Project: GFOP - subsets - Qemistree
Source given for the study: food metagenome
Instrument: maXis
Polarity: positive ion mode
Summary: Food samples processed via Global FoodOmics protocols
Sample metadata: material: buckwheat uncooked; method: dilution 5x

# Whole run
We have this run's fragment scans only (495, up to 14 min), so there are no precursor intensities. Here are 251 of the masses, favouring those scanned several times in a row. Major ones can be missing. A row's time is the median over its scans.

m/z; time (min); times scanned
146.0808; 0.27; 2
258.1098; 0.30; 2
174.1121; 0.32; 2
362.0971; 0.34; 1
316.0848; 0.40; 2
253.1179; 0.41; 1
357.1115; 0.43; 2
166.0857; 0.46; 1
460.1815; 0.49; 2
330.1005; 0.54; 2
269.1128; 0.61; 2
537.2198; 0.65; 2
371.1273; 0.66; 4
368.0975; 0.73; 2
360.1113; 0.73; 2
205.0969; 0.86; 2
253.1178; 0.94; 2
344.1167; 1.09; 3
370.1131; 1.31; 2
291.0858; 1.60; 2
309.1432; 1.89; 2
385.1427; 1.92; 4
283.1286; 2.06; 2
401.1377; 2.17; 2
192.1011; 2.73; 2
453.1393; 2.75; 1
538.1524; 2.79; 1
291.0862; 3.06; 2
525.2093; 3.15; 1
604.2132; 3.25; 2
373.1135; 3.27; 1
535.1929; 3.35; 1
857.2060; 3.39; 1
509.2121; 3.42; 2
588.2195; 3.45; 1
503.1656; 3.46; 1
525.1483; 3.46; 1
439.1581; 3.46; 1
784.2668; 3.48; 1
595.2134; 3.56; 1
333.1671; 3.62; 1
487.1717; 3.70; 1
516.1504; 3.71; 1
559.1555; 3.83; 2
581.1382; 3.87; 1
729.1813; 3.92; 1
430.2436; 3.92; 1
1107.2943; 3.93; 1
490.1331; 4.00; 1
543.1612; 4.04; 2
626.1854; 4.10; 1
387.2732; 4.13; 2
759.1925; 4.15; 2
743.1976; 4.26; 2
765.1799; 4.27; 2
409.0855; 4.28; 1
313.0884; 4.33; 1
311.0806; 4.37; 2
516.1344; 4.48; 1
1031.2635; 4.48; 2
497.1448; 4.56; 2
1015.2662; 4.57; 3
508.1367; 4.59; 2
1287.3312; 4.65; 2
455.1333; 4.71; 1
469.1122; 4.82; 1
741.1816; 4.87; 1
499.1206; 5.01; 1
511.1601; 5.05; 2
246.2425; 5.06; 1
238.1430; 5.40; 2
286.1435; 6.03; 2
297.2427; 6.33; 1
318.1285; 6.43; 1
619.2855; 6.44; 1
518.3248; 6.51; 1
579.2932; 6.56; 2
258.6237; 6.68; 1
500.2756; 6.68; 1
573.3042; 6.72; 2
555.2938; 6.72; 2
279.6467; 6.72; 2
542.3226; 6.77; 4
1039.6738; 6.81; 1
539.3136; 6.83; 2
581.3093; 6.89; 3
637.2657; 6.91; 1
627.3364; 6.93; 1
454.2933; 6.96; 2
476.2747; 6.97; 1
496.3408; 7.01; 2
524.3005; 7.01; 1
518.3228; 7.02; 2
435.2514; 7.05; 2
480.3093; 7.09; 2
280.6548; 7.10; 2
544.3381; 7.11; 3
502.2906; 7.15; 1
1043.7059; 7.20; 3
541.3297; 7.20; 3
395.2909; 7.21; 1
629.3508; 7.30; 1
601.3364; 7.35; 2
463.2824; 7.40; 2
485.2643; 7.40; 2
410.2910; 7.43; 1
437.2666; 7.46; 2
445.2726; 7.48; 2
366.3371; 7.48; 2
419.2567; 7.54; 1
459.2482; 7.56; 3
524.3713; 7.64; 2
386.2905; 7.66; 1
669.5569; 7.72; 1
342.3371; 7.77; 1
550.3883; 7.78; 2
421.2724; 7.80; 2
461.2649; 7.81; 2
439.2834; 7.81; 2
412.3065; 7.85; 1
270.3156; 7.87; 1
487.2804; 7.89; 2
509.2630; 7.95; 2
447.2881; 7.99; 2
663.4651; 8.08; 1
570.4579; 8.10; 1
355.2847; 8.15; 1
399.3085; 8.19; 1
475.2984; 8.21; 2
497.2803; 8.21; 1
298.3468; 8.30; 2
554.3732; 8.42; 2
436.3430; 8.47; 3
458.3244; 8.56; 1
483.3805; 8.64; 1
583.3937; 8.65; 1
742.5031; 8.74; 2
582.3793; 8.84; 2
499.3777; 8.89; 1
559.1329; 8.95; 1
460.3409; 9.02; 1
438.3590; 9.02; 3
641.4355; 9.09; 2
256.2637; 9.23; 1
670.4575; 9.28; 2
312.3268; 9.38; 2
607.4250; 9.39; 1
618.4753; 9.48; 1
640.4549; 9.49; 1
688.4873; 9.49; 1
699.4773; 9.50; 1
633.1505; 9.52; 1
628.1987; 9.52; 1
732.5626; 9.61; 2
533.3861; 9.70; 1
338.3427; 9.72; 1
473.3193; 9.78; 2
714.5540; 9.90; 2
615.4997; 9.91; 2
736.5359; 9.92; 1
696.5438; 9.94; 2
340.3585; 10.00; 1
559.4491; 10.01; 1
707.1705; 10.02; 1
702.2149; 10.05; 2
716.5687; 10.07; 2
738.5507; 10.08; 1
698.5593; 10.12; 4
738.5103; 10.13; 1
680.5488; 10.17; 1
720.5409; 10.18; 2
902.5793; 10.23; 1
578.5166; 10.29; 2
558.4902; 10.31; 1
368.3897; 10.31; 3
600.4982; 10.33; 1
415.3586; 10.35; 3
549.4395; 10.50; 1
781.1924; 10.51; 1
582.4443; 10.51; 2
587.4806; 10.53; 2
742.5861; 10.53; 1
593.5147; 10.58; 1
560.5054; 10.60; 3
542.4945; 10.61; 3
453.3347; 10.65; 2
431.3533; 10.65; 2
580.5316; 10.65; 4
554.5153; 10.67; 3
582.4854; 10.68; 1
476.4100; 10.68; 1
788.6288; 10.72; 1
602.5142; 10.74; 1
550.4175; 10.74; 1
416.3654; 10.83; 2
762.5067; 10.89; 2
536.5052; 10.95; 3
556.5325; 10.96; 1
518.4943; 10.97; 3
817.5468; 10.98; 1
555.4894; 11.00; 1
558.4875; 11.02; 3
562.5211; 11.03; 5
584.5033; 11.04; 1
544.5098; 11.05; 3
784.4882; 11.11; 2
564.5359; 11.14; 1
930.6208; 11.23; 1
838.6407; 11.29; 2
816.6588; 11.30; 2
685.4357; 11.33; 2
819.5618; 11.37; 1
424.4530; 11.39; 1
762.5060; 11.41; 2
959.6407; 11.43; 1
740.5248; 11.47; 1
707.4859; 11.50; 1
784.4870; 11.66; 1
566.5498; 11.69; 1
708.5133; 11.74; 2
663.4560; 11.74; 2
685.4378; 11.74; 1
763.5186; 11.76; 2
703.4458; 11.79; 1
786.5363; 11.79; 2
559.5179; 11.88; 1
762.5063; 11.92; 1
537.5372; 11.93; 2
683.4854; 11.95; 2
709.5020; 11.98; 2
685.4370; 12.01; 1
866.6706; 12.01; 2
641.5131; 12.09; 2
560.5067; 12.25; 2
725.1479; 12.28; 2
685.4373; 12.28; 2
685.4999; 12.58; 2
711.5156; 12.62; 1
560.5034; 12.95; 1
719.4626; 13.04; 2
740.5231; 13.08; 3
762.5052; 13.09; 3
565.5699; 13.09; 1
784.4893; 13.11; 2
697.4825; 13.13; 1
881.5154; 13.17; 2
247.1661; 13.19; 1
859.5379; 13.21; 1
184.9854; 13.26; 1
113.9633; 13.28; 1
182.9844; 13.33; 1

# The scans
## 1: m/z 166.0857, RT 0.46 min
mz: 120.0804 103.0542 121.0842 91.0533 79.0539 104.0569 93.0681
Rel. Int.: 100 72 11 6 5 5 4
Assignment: Level 2: Phenylalanine | C9H11NO2 | [M+H]+ | NC(Cc1ccccc1)C(=O)O. (Carboxylic acids and derivatives).
Assigned peaks:
- m/z 120.0804 C8H10N+ phenylalanine immonium
- m/z 103.0542 C8H7+ loss of CH5NO2
- m/z 91.0533 C7H7+ benzyl/tropylium
- m/z 79.0539 C6H7+ (piece *c1ccccc1)

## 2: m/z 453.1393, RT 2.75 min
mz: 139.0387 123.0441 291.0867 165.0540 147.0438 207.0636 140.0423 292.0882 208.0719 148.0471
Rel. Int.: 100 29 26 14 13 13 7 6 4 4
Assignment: [M+H]+ of C21H24O11; a weak lead is Catechin 7-O-glucopyranoside, OCC1OC(Oc2cc(O)c3c(c2)OC(c2ccc(O)c(O)c2)C(O)C3)C(O)C(O)C1O or something close to it. (p = 0.53). Class: Flavonoids.
Structure candidates for C21H24O11 [M+H]+, most likely first:
- Catechin 7-O-glucopyranoside, OCC1OC(Oc2cc(O)c3c(c2)OC(c2ccc(O)c(O)c2)C(O)C3)C(O)C(O)C1O: 0.31
- Catechin-5-O-glucoside, OCC1OC(Oc2cc(O)cc3c2CC(O)C(c2ccc(O)c(O)c2)O3)C(O)C(O)C1O: 0.17
- Catechin 4'-O-glucopyranoside, OCC1OC(Oc2ccc(C3Oc4cc(O)cc(O)c4CC3O)cc2O)C(O)C(O)C1O: 0.07
- Catechin 3'-glucoside, OCC1OC(Oc2cc(C3Oc4cc(O)cc(O)c4CC3O)ccc2O)C(O)C(O)C1O: 0.05
- something else: 0.40
Assigned peaks:
- m/z 291.0867 C15H15O6+
- m/z 207.0636 C11H11O4+
- m/z 165.0540 C9H9O3+
- m/z 147.0438 C9H7O2+
- m/z 139.0387 C7H7O3+
- m/z 123.0441 C7H7O2+

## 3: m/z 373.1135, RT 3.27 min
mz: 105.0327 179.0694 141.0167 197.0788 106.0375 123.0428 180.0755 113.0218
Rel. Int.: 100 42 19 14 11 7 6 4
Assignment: Level 2: 6-(3-benzoyloxy-2-hydroxypropoxy)-3,4,5-trihydroxyoxane-2-carboxylic acid | C16H20O10 | [M+H]+ | O=C(OCC(O)COC1OC(C(=O)O)C(O)C(O)C1O)c1ccccc1 A positional isomer or stereoisomer could give the same spectrum. Compound class: Organic oxygen compounds > Organooxygen compounds.
Assigned peaks:
- m/z 179.0694 C10H11O3+
- m/z 141.0167 C6H5O4+
- m/z 123.0428 C7H7O2+
- m/z 105.0327 C7H5O+

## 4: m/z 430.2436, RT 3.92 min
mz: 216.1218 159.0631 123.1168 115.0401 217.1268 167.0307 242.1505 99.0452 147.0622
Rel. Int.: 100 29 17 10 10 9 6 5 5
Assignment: Likely COC(=O)CCC(=O)OCCN1C(C)(C)CC(OC(=O)CCC(=O)OC)CC1(C)C (C21H35NO8, [M+H]+). (p = 0.77). Class: Carboxylic acids and derivatives.
Structure candidates for C21H35NO8 [M+H]+, most likely first:
- COC(=O)CCC(=O)OCCN1C(C)(C)CC(OC(=O)CCC(=O)OC)CC1(C)C: 0.77
- something else: 0.23
Assigned peaks:
- m/z 216.1218 C10H18NO4+
- m/z 123.1168 C9H15+

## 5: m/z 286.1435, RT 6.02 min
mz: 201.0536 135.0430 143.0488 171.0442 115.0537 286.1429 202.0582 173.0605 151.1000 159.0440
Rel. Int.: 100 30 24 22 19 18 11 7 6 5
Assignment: [M+H]+ of Piperine (C17H19NO3); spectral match. O=C(C=CC=Cc1ccc2c(c1)OCO2)N1CCCCC1. Compound class: Alkaloids and derivatives.
Assigned peaks:
- m/z 286.1429 precursor
- m/z 201.0536 C12H9O3+ (piece *C(=O)C=CC=Cc1ccc2c(c1)OCO2)
- m/z 173.0605 C11H9O2+ (piece *C=CC=Cc1ccc2c(c1)OCO2)
- m/z 171.0442 C11H7O2+
- m/z 159.0440 C10H7O2+
- m/z 143.0488 C10H7O+
- m/z 135.0430 C8H7O2+
- m/z 115.0537 C9H7+

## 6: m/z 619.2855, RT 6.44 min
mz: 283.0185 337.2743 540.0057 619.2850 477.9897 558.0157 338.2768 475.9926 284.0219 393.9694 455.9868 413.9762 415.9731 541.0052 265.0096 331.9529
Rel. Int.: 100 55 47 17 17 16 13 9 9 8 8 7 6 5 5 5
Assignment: Probably LPI 18:2, C27H49O12P, as [M+Na]+. (p = 0.80).
Assigned peaks:
- m/z 619.2850 precursor
- m/z 337.2743 C21H37O3+

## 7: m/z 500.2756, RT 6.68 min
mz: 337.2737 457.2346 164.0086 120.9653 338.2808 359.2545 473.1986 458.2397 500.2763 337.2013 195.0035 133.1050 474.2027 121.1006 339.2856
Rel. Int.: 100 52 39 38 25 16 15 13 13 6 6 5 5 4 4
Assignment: [M+Na]+ of LPE 18:2, C23H44NO7P. (p = 0.92).
Assigned peaks:
- m/z 500.2763 precursor
- m/z 457.2346 C21H39NaO7P+ loss of C2H5N
- m/z 359.2545 C21H36NaO3+
- m/z 337.2737 C21H37O3+
- m/z 164.0086 C2H8NNaO4P+
- m/z 121.1006 C9H13+

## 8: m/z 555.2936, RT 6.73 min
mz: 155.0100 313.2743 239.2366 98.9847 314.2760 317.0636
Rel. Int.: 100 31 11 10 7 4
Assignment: Probably LPI 16:0, C25H49O12P, as [M+H-H2O]+. (p = 0.74).
Assigned peaks:
- m/z 317.0636 C9H18O10P+
- m/z 313.2743 C19H37O3+
- m/z 239.2366 C16H31O+
- m/z 155.0100 C3H8O5P+
- m/z 98.9847 H4O4P+

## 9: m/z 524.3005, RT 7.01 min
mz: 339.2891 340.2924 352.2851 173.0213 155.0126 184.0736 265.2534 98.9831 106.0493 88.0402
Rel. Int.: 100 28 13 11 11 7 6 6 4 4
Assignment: Tentative: LPS 18:1 (C24H46NO9P, [M+H]+). Belongs to lysophosphatidylserine.
Assigned peaks:
- m/z 352.2851 C21H38NO3+
- m/z 339.2891 C21H39O3+
- m/z 265.2534 C18H33O+
- m/z 173.0213 C3H10O6P+
- m/z 106.0493 C3H8NO3+
- m/z 98.9831 H4O4P+
- m/z 88.0402 C3H6NO2+

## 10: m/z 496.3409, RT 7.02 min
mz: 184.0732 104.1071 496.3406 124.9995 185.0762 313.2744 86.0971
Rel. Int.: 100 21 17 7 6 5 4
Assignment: LPC 16:0, C24H50NO7P, [M+H]+; lysophosphatidylcholine by its class-specific fragments.
Assigned peaks:
- m/z 496.3406 precursor
- m/z 313.2744 C19H37O3+
- m/z 184.0732 C5H15NO4P+
- m/z 124.9995 C2H6O4P+
- m/z 104.1071 C5H14NO+
- m/z 86.0971 C5H12N+

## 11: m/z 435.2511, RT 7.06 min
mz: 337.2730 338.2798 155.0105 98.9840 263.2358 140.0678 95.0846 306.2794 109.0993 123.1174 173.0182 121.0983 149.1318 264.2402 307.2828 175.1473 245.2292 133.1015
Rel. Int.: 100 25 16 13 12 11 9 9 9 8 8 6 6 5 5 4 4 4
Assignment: A weak lead: LPA 18:2, C21H39O7P, [M+H]+. (p = 0.65).
Assigned peaks:
- m/z 337.2730 C21H37O3+ loss of H3PO4
- m/z 263.2358 C18H31O+
- m/z 175.1473 C13H19+
- m/z 155.0105 C3H8O5P+
- m/z 149.1318 C11H17+
- m/z 133.1015 C10H13+
- m/z 123.1174 C9H15+
- m/z 98.9840 H4O4P+
- m/z 95.0846 C7H11+

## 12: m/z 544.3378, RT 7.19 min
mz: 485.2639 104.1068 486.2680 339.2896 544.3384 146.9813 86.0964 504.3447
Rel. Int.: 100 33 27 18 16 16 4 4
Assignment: Level 3: C26H52NO7P | [M+Na]+ | LPC 18:1 or isomer. Compound class: lysophosphatidylcholine.
Assigned peaks:
- m/z 485.2639 C23H43NaO7P+ loss of C3H9N
- m/z 339.2896 C21H39O3+
- m/z 146.9813 C2H5NaO4P+
- m/z 104.1068 C5H14NO+
- m/z 86.0964 C5H12N+

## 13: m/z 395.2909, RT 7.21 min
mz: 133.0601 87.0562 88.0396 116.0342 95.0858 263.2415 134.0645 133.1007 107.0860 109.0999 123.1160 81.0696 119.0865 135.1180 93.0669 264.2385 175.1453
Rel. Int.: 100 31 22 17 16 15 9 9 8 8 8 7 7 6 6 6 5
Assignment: C22H38N2O4, [M+H]+: FA 18:2 amide of asparagine or an isomer (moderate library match). Belongs to N-acyl amide.
Assigned peaks:
- m/z 133.1007 C10H13+
- m/z 133.0601 C4H9N2O3+
- m/z 123.1160 C9H15+
- m/z 119.0865 C9H11+
- m/z 116.0342 C4H6NO3+
- m/z 109.0999 C8H13+
- m/z 107.0860 C8H11+
- m/z 95.0858 C7H11+
- m/z 93.0669 C2H9N2O2+
- m/z 88.0396 C3H6NO2+
- m/z 87.0562 C3H7N2O+
- m/z 81.0696 C6H9+

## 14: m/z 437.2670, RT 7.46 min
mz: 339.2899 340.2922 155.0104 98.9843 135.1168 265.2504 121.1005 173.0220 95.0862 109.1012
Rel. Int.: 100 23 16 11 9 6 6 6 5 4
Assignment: [M+H]+ of C21H41O7P. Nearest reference: LPA 18:1; the fit is partial. Belongs to lysophosphatidic acid.
Assigned peaks:
- m/z 339.2899 C21H39O3+ loss of H3PO4
- m/z 265.2504 C18H33O+
- m/z 155.0104 C3H8O5P+
- m/z 135.1168 C10H15+
- m/z 121.1005 C9H13+
- m/z 109.1012 C8H13+
- m/z 98.9843 H4O4P+
- m/z 95.0862 C7H11+

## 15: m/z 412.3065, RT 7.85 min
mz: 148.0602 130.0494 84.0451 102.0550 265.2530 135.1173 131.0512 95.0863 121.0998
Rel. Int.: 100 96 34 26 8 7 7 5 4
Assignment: A weak lead: FA 18:1 amide of glutamic acid, C23H41NO5, [M+H]+. (p = 0.52).
Assigned peaks:
- m/z 265.2530 C18H33O+
- m/z 148.0602 C5H10NO4+
- m/z 135.1173 C10H15+
- m/z 130.0494 C5H8NO3+
- m/z 121.0998 C9H13+
- m/z 102.0550 C4H8NO2+
- m/z 95.0863 C7H11+
- m/z 84.0451 C4H6NO+

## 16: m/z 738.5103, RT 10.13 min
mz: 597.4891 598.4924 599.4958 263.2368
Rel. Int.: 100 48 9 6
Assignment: phosphatidylethanolamine; PE 36:5; C41H72NO8P; [M+H]+. Sum composition; the individual chains are not resolved.
Assigned peaks:
- m/z 597.4891 C39H65O4+
- m/z 263.2368 C18H31O+

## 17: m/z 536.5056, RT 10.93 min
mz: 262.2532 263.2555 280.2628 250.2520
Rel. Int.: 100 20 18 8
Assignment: A weak lead: Cer 34:2;O2, C34H65NO3, [M+H]+. (p = 0.54).
Assigned peaks:
- m/z 280.2628 C18H34NO+
- m/z 262.2532 C18H32N+
- m/z 250.2520 C17H32N+

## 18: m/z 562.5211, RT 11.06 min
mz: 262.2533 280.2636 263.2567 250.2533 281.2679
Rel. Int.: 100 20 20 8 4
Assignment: Probably Cer 36:3;O2, C36H67NO3, as [M+H]+. (p = 0.78).
Assigned peaks:
- m/z 280.2636 C18H34NO+
- m/z 262.2533 C18H32N+
- m/z 250.2533 C17H32N+

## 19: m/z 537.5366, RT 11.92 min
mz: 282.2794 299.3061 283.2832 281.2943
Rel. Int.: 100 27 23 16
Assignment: [M+H]+ of C34H68N2O2; a weak lead is N-[2-(hexadecanoylamino)ethyl]hexadecanamide, CCCCCCCCCCCCCCCC(=O)NCCNC(=O)CCCCCCCCCCCCCCC or something close to it. (p = 0.68). Class: Fatty Acyls.
Assigned peaks:
- m/z 299.3061 C18H39N2O+
- m/z 282.2794 C18H36NO+
- m/z 281.2943 C18H37N2+

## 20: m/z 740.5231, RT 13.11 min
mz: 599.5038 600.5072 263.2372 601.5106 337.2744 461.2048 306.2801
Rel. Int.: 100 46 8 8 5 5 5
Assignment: [M+H]+ of PE 36:4, C41H74NO8P (rule-based lipid annotation).
Assigned peaks:
- m/z 599.5038 C39H67O4+
- m/z 337.2744 C21H37O3+
- m/z 306.2801 C20H36NO+
- m/z 263.2372 C18H31O+

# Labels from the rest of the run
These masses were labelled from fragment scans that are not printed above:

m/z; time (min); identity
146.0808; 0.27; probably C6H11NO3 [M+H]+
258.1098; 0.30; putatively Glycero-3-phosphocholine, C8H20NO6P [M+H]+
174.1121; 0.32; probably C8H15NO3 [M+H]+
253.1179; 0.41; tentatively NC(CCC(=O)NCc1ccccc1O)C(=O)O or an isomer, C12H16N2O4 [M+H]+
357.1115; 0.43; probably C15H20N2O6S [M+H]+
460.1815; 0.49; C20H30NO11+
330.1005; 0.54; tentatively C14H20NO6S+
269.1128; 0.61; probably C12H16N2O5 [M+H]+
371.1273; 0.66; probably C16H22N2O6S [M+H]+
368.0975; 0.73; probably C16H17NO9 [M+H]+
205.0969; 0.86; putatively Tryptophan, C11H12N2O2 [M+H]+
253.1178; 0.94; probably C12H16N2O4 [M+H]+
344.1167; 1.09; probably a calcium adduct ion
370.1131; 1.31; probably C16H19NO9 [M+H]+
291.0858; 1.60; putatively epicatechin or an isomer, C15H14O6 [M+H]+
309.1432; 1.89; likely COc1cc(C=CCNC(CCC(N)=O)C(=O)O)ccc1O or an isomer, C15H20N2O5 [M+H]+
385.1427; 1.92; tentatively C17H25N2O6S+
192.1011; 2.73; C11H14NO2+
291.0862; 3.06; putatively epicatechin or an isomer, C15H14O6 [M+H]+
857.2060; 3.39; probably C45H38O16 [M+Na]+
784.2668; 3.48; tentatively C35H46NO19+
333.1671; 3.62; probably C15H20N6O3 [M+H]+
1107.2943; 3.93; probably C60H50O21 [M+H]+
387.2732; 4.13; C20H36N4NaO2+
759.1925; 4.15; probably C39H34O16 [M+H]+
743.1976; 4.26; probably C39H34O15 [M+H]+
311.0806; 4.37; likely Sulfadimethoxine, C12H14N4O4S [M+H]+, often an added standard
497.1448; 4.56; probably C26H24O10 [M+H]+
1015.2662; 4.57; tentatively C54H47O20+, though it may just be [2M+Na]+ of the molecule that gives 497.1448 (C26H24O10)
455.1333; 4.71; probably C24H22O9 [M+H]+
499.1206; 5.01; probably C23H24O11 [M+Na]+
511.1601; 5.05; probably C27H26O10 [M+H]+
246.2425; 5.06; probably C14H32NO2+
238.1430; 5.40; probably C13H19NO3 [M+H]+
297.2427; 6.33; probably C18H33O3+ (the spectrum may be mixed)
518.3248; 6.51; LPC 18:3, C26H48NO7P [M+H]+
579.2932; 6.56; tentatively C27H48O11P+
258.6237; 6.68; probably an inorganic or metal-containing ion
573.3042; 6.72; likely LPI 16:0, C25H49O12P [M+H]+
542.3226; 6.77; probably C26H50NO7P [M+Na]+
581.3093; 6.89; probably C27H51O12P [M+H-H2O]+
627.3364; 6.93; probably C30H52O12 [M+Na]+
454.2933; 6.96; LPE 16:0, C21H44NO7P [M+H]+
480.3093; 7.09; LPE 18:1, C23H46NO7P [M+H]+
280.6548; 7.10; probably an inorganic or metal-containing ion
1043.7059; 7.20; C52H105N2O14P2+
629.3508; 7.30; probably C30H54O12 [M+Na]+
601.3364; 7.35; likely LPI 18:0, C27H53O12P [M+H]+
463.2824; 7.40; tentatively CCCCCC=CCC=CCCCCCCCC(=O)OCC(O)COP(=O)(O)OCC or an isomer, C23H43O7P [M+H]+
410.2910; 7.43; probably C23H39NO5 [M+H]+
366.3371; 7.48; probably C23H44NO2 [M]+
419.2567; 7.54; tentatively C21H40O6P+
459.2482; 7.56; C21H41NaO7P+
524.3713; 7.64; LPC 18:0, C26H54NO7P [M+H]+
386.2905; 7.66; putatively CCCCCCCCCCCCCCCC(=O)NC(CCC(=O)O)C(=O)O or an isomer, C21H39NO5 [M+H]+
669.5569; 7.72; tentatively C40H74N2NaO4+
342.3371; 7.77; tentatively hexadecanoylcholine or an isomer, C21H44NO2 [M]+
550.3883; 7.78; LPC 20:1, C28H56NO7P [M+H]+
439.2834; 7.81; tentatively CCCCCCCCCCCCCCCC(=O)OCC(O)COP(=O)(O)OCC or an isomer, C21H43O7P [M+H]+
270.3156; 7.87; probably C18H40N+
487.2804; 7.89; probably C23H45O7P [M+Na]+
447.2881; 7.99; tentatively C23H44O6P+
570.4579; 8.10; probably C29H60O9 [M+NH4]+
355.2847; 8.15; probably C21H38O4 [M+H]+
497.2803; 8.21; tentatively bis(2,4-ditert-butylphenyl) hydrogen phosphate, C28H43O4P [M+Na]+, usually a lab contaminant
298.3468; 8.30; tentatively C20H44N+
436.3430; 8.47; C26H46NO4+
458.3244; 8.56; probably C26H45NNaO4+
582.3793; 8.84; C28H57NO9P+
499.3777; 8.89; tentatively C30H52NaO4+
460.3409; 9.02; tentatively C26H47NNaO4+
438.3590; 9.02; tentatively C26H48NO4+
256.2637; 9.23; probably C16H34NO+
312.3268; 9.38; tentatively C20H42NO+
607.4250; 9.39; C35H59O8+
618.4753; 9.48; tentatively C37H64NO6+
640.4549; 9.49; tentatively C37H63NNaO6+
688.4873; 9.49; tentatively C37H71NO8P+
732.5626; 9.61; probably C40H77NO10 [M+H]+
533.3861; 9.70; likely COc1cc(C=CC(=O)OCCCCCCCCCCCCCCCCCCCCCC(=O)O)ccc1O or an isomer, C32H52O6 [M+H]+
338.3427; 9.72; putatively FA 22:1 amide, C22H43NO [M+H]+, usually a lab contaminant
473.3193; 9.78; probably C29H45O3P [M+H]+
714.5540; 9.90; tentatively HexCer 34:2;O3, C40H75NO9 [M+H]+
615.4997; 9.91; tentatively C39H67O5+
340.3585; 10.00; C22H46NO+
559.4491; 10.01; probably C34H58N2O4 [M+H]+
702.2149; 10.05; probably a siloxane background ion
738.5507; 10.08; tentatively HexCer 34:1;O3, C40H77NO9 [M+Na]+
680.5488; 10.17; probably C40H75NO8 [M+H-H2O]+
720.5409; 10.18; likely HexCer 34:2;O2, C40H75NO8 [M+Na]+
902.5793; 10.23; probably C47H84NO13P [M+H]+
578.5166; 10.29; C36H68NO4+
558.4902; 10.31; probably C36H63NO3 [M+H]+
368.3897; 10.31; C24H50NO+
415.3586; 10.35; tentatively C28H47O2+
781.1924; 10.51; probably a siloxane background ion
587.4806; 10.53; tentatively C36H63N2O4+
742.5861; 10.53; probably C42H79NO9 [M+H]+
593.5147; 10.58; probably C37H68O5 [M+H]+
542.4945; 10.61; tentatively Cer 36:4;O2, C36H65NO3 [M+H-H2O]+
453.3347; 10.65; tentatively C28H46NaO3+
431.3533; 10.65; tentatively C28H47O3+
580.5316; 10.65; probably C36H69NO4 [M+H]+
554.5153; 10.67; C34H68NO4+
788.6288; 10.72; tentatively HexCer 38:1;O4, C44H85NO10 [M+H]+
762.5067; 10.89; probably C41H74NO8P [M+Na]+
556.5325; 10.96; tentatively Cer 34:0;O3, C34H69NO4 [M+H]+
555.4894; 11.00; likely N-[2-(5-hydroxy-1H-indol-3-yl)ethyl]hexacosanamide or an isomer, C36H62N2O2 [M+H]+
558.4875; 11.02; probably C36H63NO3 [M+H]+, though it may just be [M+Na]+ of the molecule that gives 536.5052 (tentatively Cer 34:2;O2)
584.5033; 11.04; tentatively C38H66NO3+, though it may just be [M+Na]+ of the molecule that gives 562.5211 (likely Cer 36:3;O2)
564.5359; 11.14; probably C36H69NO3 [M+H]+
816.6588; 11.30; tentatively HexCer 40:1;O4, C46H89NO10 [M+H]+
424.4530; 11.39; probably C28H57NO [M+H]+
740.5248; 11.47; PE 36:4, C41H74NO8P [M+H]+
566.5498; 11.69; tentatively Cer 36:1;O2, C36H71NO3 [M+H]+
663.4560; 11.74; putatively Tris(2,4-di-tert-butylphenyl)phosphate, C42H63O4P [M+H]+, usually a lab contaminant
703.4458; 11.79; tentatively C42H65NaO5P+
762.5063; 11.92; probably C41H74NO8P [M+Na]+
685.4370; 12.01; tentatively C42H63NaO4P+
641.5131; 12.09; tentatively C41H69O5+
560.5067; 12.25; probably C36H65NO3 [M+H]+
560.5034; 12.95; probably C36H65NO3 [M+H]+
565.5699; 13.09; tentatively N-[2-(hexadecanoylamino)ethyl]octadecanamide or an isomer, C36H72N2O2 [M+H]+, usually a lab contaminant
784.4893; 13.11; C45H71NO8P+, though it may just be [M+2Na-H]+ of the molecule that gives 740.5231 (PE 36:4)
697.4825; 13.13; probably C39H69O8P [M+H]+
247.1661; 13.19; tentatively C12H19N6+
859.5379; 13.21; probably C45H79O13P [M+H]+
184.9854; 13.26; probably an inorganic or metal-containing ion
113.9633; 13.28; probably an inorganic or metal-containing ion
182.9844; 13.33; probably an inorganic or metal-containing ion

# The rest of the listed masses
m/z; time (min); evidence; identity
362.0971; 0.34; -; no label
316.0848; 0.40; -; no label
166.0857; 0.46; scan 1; putatively Phenylalanine, C9H11NO2 [M+H]+
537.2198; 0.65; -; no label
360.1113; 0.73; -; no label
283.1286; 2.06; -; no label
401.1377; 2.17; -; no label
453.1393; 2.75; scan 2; tentatively Catechin 7-O-glucopyranoside or an isomer, C21H24O11 [M+H]+
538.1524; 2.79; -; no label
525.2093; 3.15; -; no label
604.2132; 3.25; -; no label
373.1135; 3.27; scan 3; putatively 6-(3-benzoyloxy-2-hydroxypropoxy)-3,4,5-trihydroxyoxane-2-carboxylic acid or an isomer, C16H20O10 [M+H]+
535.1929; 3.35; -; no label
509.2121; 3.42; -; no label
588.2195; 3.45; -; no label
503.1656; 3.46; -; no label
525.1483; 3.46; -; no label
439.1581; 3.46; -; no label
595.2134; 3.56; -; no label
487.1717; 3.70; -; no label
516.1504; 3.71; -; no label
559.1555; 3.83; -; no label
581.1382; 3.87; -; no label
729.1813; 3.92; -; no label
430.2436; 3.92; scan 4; likely COC(=O)CCC(=O)OCCN1C(C)(C)CC(OC(=O)CCC(=O)OC)CC1(C)C, C21H35NO8 [M+H]+, usually a lab contaminant
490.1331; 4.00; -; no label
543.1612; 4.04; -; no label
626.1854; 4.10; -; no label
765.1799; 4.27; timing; probably [M+Na]+ of the molecule that gives 743.1976 (C39H34O15)
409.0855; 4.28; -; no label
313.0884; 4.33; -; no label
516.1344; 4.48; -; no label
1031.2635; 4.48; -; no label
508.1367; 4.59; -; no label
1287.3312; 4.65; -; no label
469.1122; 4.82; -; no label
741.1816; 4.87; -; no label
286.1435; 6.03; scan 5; putatively Piperine, C17H19NO3 [M+H]+
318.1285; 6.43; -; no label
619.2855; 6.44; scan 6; likely LPI 18:2, C27H49O12P [M+Na]+
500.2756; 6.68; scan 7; LPE 18:2, C23H44NO7P [M+Na]+
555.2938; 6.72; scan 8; likely LPI 16:0, C25H49O12P [M+H-H2O]+
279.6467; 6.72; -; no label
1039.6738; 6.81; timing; probably [2M+H]+ of the molecule that gives 542.3226 (C26H50NO7P)
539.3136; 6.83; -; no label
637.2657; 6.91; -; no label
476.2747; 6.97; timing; probably [M+Na]+ of the molecule that gives 454.2933 (LPE 16:0)
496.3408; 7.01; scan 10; LPC 16:0, C24H50NO7P [M+H]+
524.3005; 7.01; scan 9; tentatively LPS 18:1 or an isomer, C24H46NO9P [M+H]+
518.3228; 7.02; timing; probably [M+Na]+ of the molecule that gives 496.3408 (LPC 16:0)
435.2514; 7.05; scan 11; tentatively LPA 18:2, C21H39O7P [M+H]+
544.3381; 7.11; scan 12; tentatively LPC 18:1 or an isomer, C26H52NO7P [M+Na]+
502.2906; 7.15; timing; probably [M+Na]+ of the molecule that gives 480.3093 (LPE 18:1)
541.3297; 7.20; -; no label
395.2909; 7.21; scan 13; tentatively FA 18:2 amide of asparagine or an isomer, C22H38N2O4 [M+H]+
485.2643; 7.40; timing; probably [M+Na]+ of the molecule that gives 463.2824 (tentatively CCCCCC=CCC=CCCCCCCCC(=O)OCC(O)COP(=O)(O)OCC or an isomer)
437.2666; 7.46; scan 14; tentatively LPA 18:1 or an isomer, C21H41O7P [M+H]+
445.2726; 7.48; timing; probably [M+H-H2O]+ of the molecule that gives 463.2824 (tentatively CCCCCC=CCC=CCCCCCCCC(=O)OCC(O)COP(=O)(O)OCC or an isomer)
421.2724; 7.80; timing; probably [M+H-H2O]+ of the molecule that gives 439.2834 (tentatively CCCCCCCCCCCCCCCC(=O)OCC(O)COP(=O)(O)OCC or an isomer)
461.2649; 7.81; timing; probably [M+Na]+ of the molecule that gives 439.2834 (tentatively CCCCCCCCCCCCCCCC(=O)OCC(O)COP(=O)(O)OCC or an isomer)
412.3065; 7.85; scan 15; tentatively FA 18:1 amide of glutamic acid, C23H41NO5 [M+H]+
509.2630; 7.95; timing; probably [M+2Na-H]+ of the molecule that gives 487.2804 (C23H45O7P)
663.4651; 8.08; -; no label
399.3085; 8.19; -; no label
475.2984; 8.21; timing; probably [M+H]+ of the molecule that gives 497.2803 (C28H43O4P), usually a lab contaminant
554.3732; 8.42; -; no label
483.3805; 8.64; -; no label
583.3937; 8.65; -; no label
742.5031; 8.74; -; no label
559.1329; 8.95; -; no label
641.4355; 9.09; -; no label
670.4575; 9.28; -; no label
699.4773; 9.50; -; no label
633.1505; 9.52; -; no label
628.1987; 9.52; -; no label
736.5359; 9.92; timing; probably [M+Na]+ of the molecule that gives 714.5540 (tentatively HexCer 34:2;O3)
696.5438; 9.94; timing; probably [M+H-H2O]+ of the molecule that gives 714.5540 (tentatively HexCer 34:2;O3)
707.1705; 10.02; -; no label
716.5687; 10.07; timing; probably [M+H]+ of the molecule that gives 738.5507 (tentatively HexCer 34:1;O3)
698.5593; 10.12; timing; probably [M+H]+ of the molecule that gives 720.5409 (likely HexCer 34:2;O2)
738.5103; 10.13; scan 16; PE 36:5, C41H72NO8P [M+H]+
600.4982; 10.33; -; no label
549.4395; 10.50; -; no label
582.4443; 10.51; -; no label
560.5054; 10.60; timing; probably [M+H]+ of the molecule that gives 542.4945 (tentatively Cer 36:4;O2)
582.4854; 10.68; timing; probably [M+Na]+ of the molecule that gives 542.4945 (tentatively Cer 36:4;O2)
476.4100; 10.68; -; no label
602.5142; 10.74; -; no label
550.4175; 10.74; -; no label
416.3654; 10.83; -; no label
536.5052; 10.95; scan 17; tentatively Cer 34:2;O2, C34H65NO3 [M+H]+
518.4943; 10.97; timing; probably [M+H-H2O]+ of the molecule that gives 536.5052 (tentatively Cer 34:2;O2)
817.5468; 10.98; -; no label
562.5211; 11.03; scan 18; likely Cer 36:3;O2, C36H67NO3 [M+H]+
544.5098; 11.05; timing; probably [M+H-H2O]+ of the molecule that gives 562.5211 (likely Cer 36:3;O2)
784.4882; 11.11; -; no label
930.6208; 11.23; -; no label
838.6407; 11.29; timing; probably [M+Na]+ of the molecule that gives 816.6588 (tentatively HexCer 40:1;O4)
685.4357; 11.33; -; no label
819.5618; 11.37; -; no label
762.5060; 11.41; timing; probably [M+Na]+ of the molecule that gives 740.5248 (PE 36:4)
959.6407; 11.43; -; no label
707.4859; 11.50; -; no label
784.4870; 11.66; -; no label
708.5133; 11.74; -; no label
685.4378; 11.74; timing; probably [M+Na]+ of the molecule that gives 663.4560 (putatively Tris(2,4-di-tert-butylphenyl)phosphate), usually a lab contaminant
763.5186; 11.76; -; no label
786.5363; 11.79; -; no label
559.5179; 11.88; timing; probably [M+Na]+ of the molecule that gives 537.5372 (tentatively N-[2-(hexadecanoylamino)ethyl]hexadecanamide or an isomer), usually a lab contaminant
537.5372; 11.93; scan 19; tentatively N-[2-(hexadecanoylamino)ethyl]hexadecanamide or an isomer, C34H68N2O2 [M+H]+, usually a lab contaminant
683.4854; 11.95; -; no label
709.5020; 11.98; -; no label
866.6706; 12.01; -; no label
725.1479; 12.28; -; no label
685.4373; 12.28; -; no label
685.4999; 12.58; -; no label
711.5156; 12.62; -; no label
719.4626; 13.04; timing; probably [M+Na]+ of the molecule that gives 697.4825 (C39H69O8P)
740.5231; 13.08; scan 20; PE 36:4, C41H74NO8P [M+H]+
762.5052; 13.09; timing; probably [M+Na]+ of the molecule that gives 740.5231 (PE 36:4)
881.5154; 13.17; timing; probably [M+Na]+ of the molecule that gives 859.5379 (C45H79O13P)

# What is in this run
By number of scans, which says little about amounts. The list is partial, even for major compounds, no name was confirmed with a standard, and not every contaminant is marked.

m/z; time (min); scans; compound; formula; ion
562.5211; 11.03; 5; likely Cer 36:3;O2; C36H67NO3; [M+H]+
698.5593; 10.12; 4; likely HexCer 34:2;O2; C40H75NO8; probably [M+H]+
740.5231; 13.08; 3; PE 36:4; C41H74NO8P; [M+H]+
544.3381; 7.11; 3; tentatively LPC 18:1 or an isomer; C26H52NO7P; [M+Na]+
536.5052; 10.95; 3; tentatively Cer 34:2;O2; C34H65NO3; [M+H]+
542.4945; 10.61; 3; tentatively Cer 36:4;O2; C36H65NO3; [M+H-H2O]+
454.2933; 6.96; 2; LPE 16:0; C21H44NO7P; [M+H]+
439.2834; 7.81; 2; tentatively CCCCCCCCCCCCCCCC(=O)OCC(O)COP(=O)(O)OCC or an isomer; C21H43O7P; [M+H]+
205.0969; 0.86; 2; putatively Tryptophan; C11H12N2O2; [M+H]+
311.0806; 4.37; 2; likely Sulfadimethoxine, often an added standard; C12H14N4O4S; [M+H]+
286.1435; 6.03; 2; putatively Piperine; C17H19NO3; [M+H]+
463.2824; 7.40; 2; tentatively CCCCCC=CCC=CCCCCCCCC(=O)OCC(O)COP(=O)(O)OCC or an isomer; C23H43O7P; [M+H]+
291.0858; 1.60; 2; putatively epicatechin or an isomer; C15H14O6; [M+H]+
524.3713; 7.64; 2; LPC 18:0; C26H54NO7P; [M+H]+
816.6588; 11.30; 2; tentatively HexCer 40:1;O4; C46H89NO10; [M+H]+
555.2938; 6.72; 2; likely LPI 16:0; C25H49O12P; [M+H-H2O]+
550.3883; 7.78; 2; LPC 20:1; C28H56NO7P; [M+H]+
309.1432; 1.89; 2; likely COc1cc(C=CCNC(CCC(N)=O)C(=O)O)ccc1O or an isomer; C15H20N2O5; [M+H]+
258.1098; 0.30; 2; putatively Glycero-3-phosphocholine; C8H20NO6P; [M+H]+
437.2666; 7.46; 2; tentatively LPA 18:1 or an isomer; C21H41O7P; [M+H]+
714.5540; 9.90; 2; tentatively HexCer 34:2;O3; C40H75NO9; [M+H]+
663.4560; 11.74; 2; putatively Tris(2,4-di-tert-butylphenyl)phosphate, usually a lab contaminant; C42H63O4P; [M+H]+
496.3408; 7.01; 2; LPC 16:0; C24H50NO7P; [M+H]+
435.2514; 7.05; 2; tentatively LPA 18:2; C21H39O7P; [M+H]+
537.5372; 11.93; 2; tentatively N-[2-(hexadecanoylamino)ethyl]hexadecanamide or an isomer, usually a lab contaminant; C34H68N2O2; [M+H]+
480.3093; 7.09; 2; LPE 18:1; C23H46NO7P; [M+H]+
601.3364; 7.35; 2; likely LPI 18:0; C27H53O12P; [M+H]+
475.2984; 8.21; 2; tentatively bis(2,4-ditert-butylphenyl) hydrogen phosphate, usually a lab contaminant; C28H43O4P; probably [M+H]+
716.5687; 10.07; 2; tentatively HexCer 34:1;O3; C40H77NO9; probably [M+H]+
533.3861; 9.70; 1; likely COc1cc(C=CC(=O)OCCCCCCCCCCCCCCCCCCCCCC(=O)O)ccc1O or an isomer; C32H52O6; [M+H]+
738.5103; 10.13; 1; PE 36:5; C41H72NO8P; [M+H]+
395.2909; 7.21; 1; tentatively FA 18:2 amide of asparagine or an isomer; C22H38N2O4; [M+H]+
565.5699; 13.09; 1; tentatively N-[2-(hexadecanoylamino)ethyl]octadecanamide or an isomer, usually a lab contaminant; C36H72N2O2; [M+H]+
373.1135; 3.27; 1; putatively 6-(3-benzoyloxy-2-hydroxypropoxy)-3,4,5-trihydroxyoxane-2-carboxylic acid or an isomer; C16H20O10; [M+H]+
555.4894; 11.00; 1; likely N-[2-(5-hydroxy-1H-indol-3-yl)ethyl]hexacosanamide or an isomer; C36H62N2O2; [M+H]+
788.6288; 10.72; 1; tentatively HexCer 38:1;O4; C44H85NO10; [M+H]+
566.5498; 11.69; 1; tentatively Cer 36:1;O2; C36H71NO3; [M+H]+
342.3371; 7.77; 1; tentatively hexadecanoylcholine or an isomer; C21H44NO2; [M]+
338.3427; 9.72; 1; putatively FA 22:1 amide, usually a lab contaminant; C22H43NO; [M+H]+
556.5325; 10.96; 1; tentatively Cer 34:0;O3; C34H69NO4; [M+H]+
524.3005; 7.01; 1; tentatively LPS 18:1 or an isomer; C24H46NO9P; [M+H]+
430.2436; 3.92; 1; likely COC(=O)CCC(=O)OCCN1C(C)(C)CC(OC(=O)CCC(=O)OC)CC1(C)C, usually a lab contaminant; C21H35NO8; [M+H]+
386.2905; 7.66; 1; putatively CCCCCCCCCCCCCCCC(=O)NC(CCC(=O)O)C(=O)O or an isomer; C21H39NO5; [M+H]+
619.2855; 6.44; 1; likely LPI 18:2; C27H49O12P; [M+Na]+
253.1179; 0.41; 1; tentatively NC(CCC(=O)NCc1ccccc1O)C(=O)O or an isomer; C12H16N2O4; [M+H]+
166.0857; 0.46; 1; putatively Phenylalanine; C9H11NO2; [M+H]+
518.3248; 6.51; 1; LPC 18:3; C26H48NO7P; [M+H]+
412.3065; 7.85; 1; tentatively FA 18:1 amide of glutamic acid; C23H41NO5; [M+H]+
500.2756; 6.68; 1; LPE 18:2; C23H44NO7P; [M+Na]+
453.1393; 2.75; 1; tentatively Catechin 7-O-glucopyranoside or an isomer; C21H24O11; [M+H]+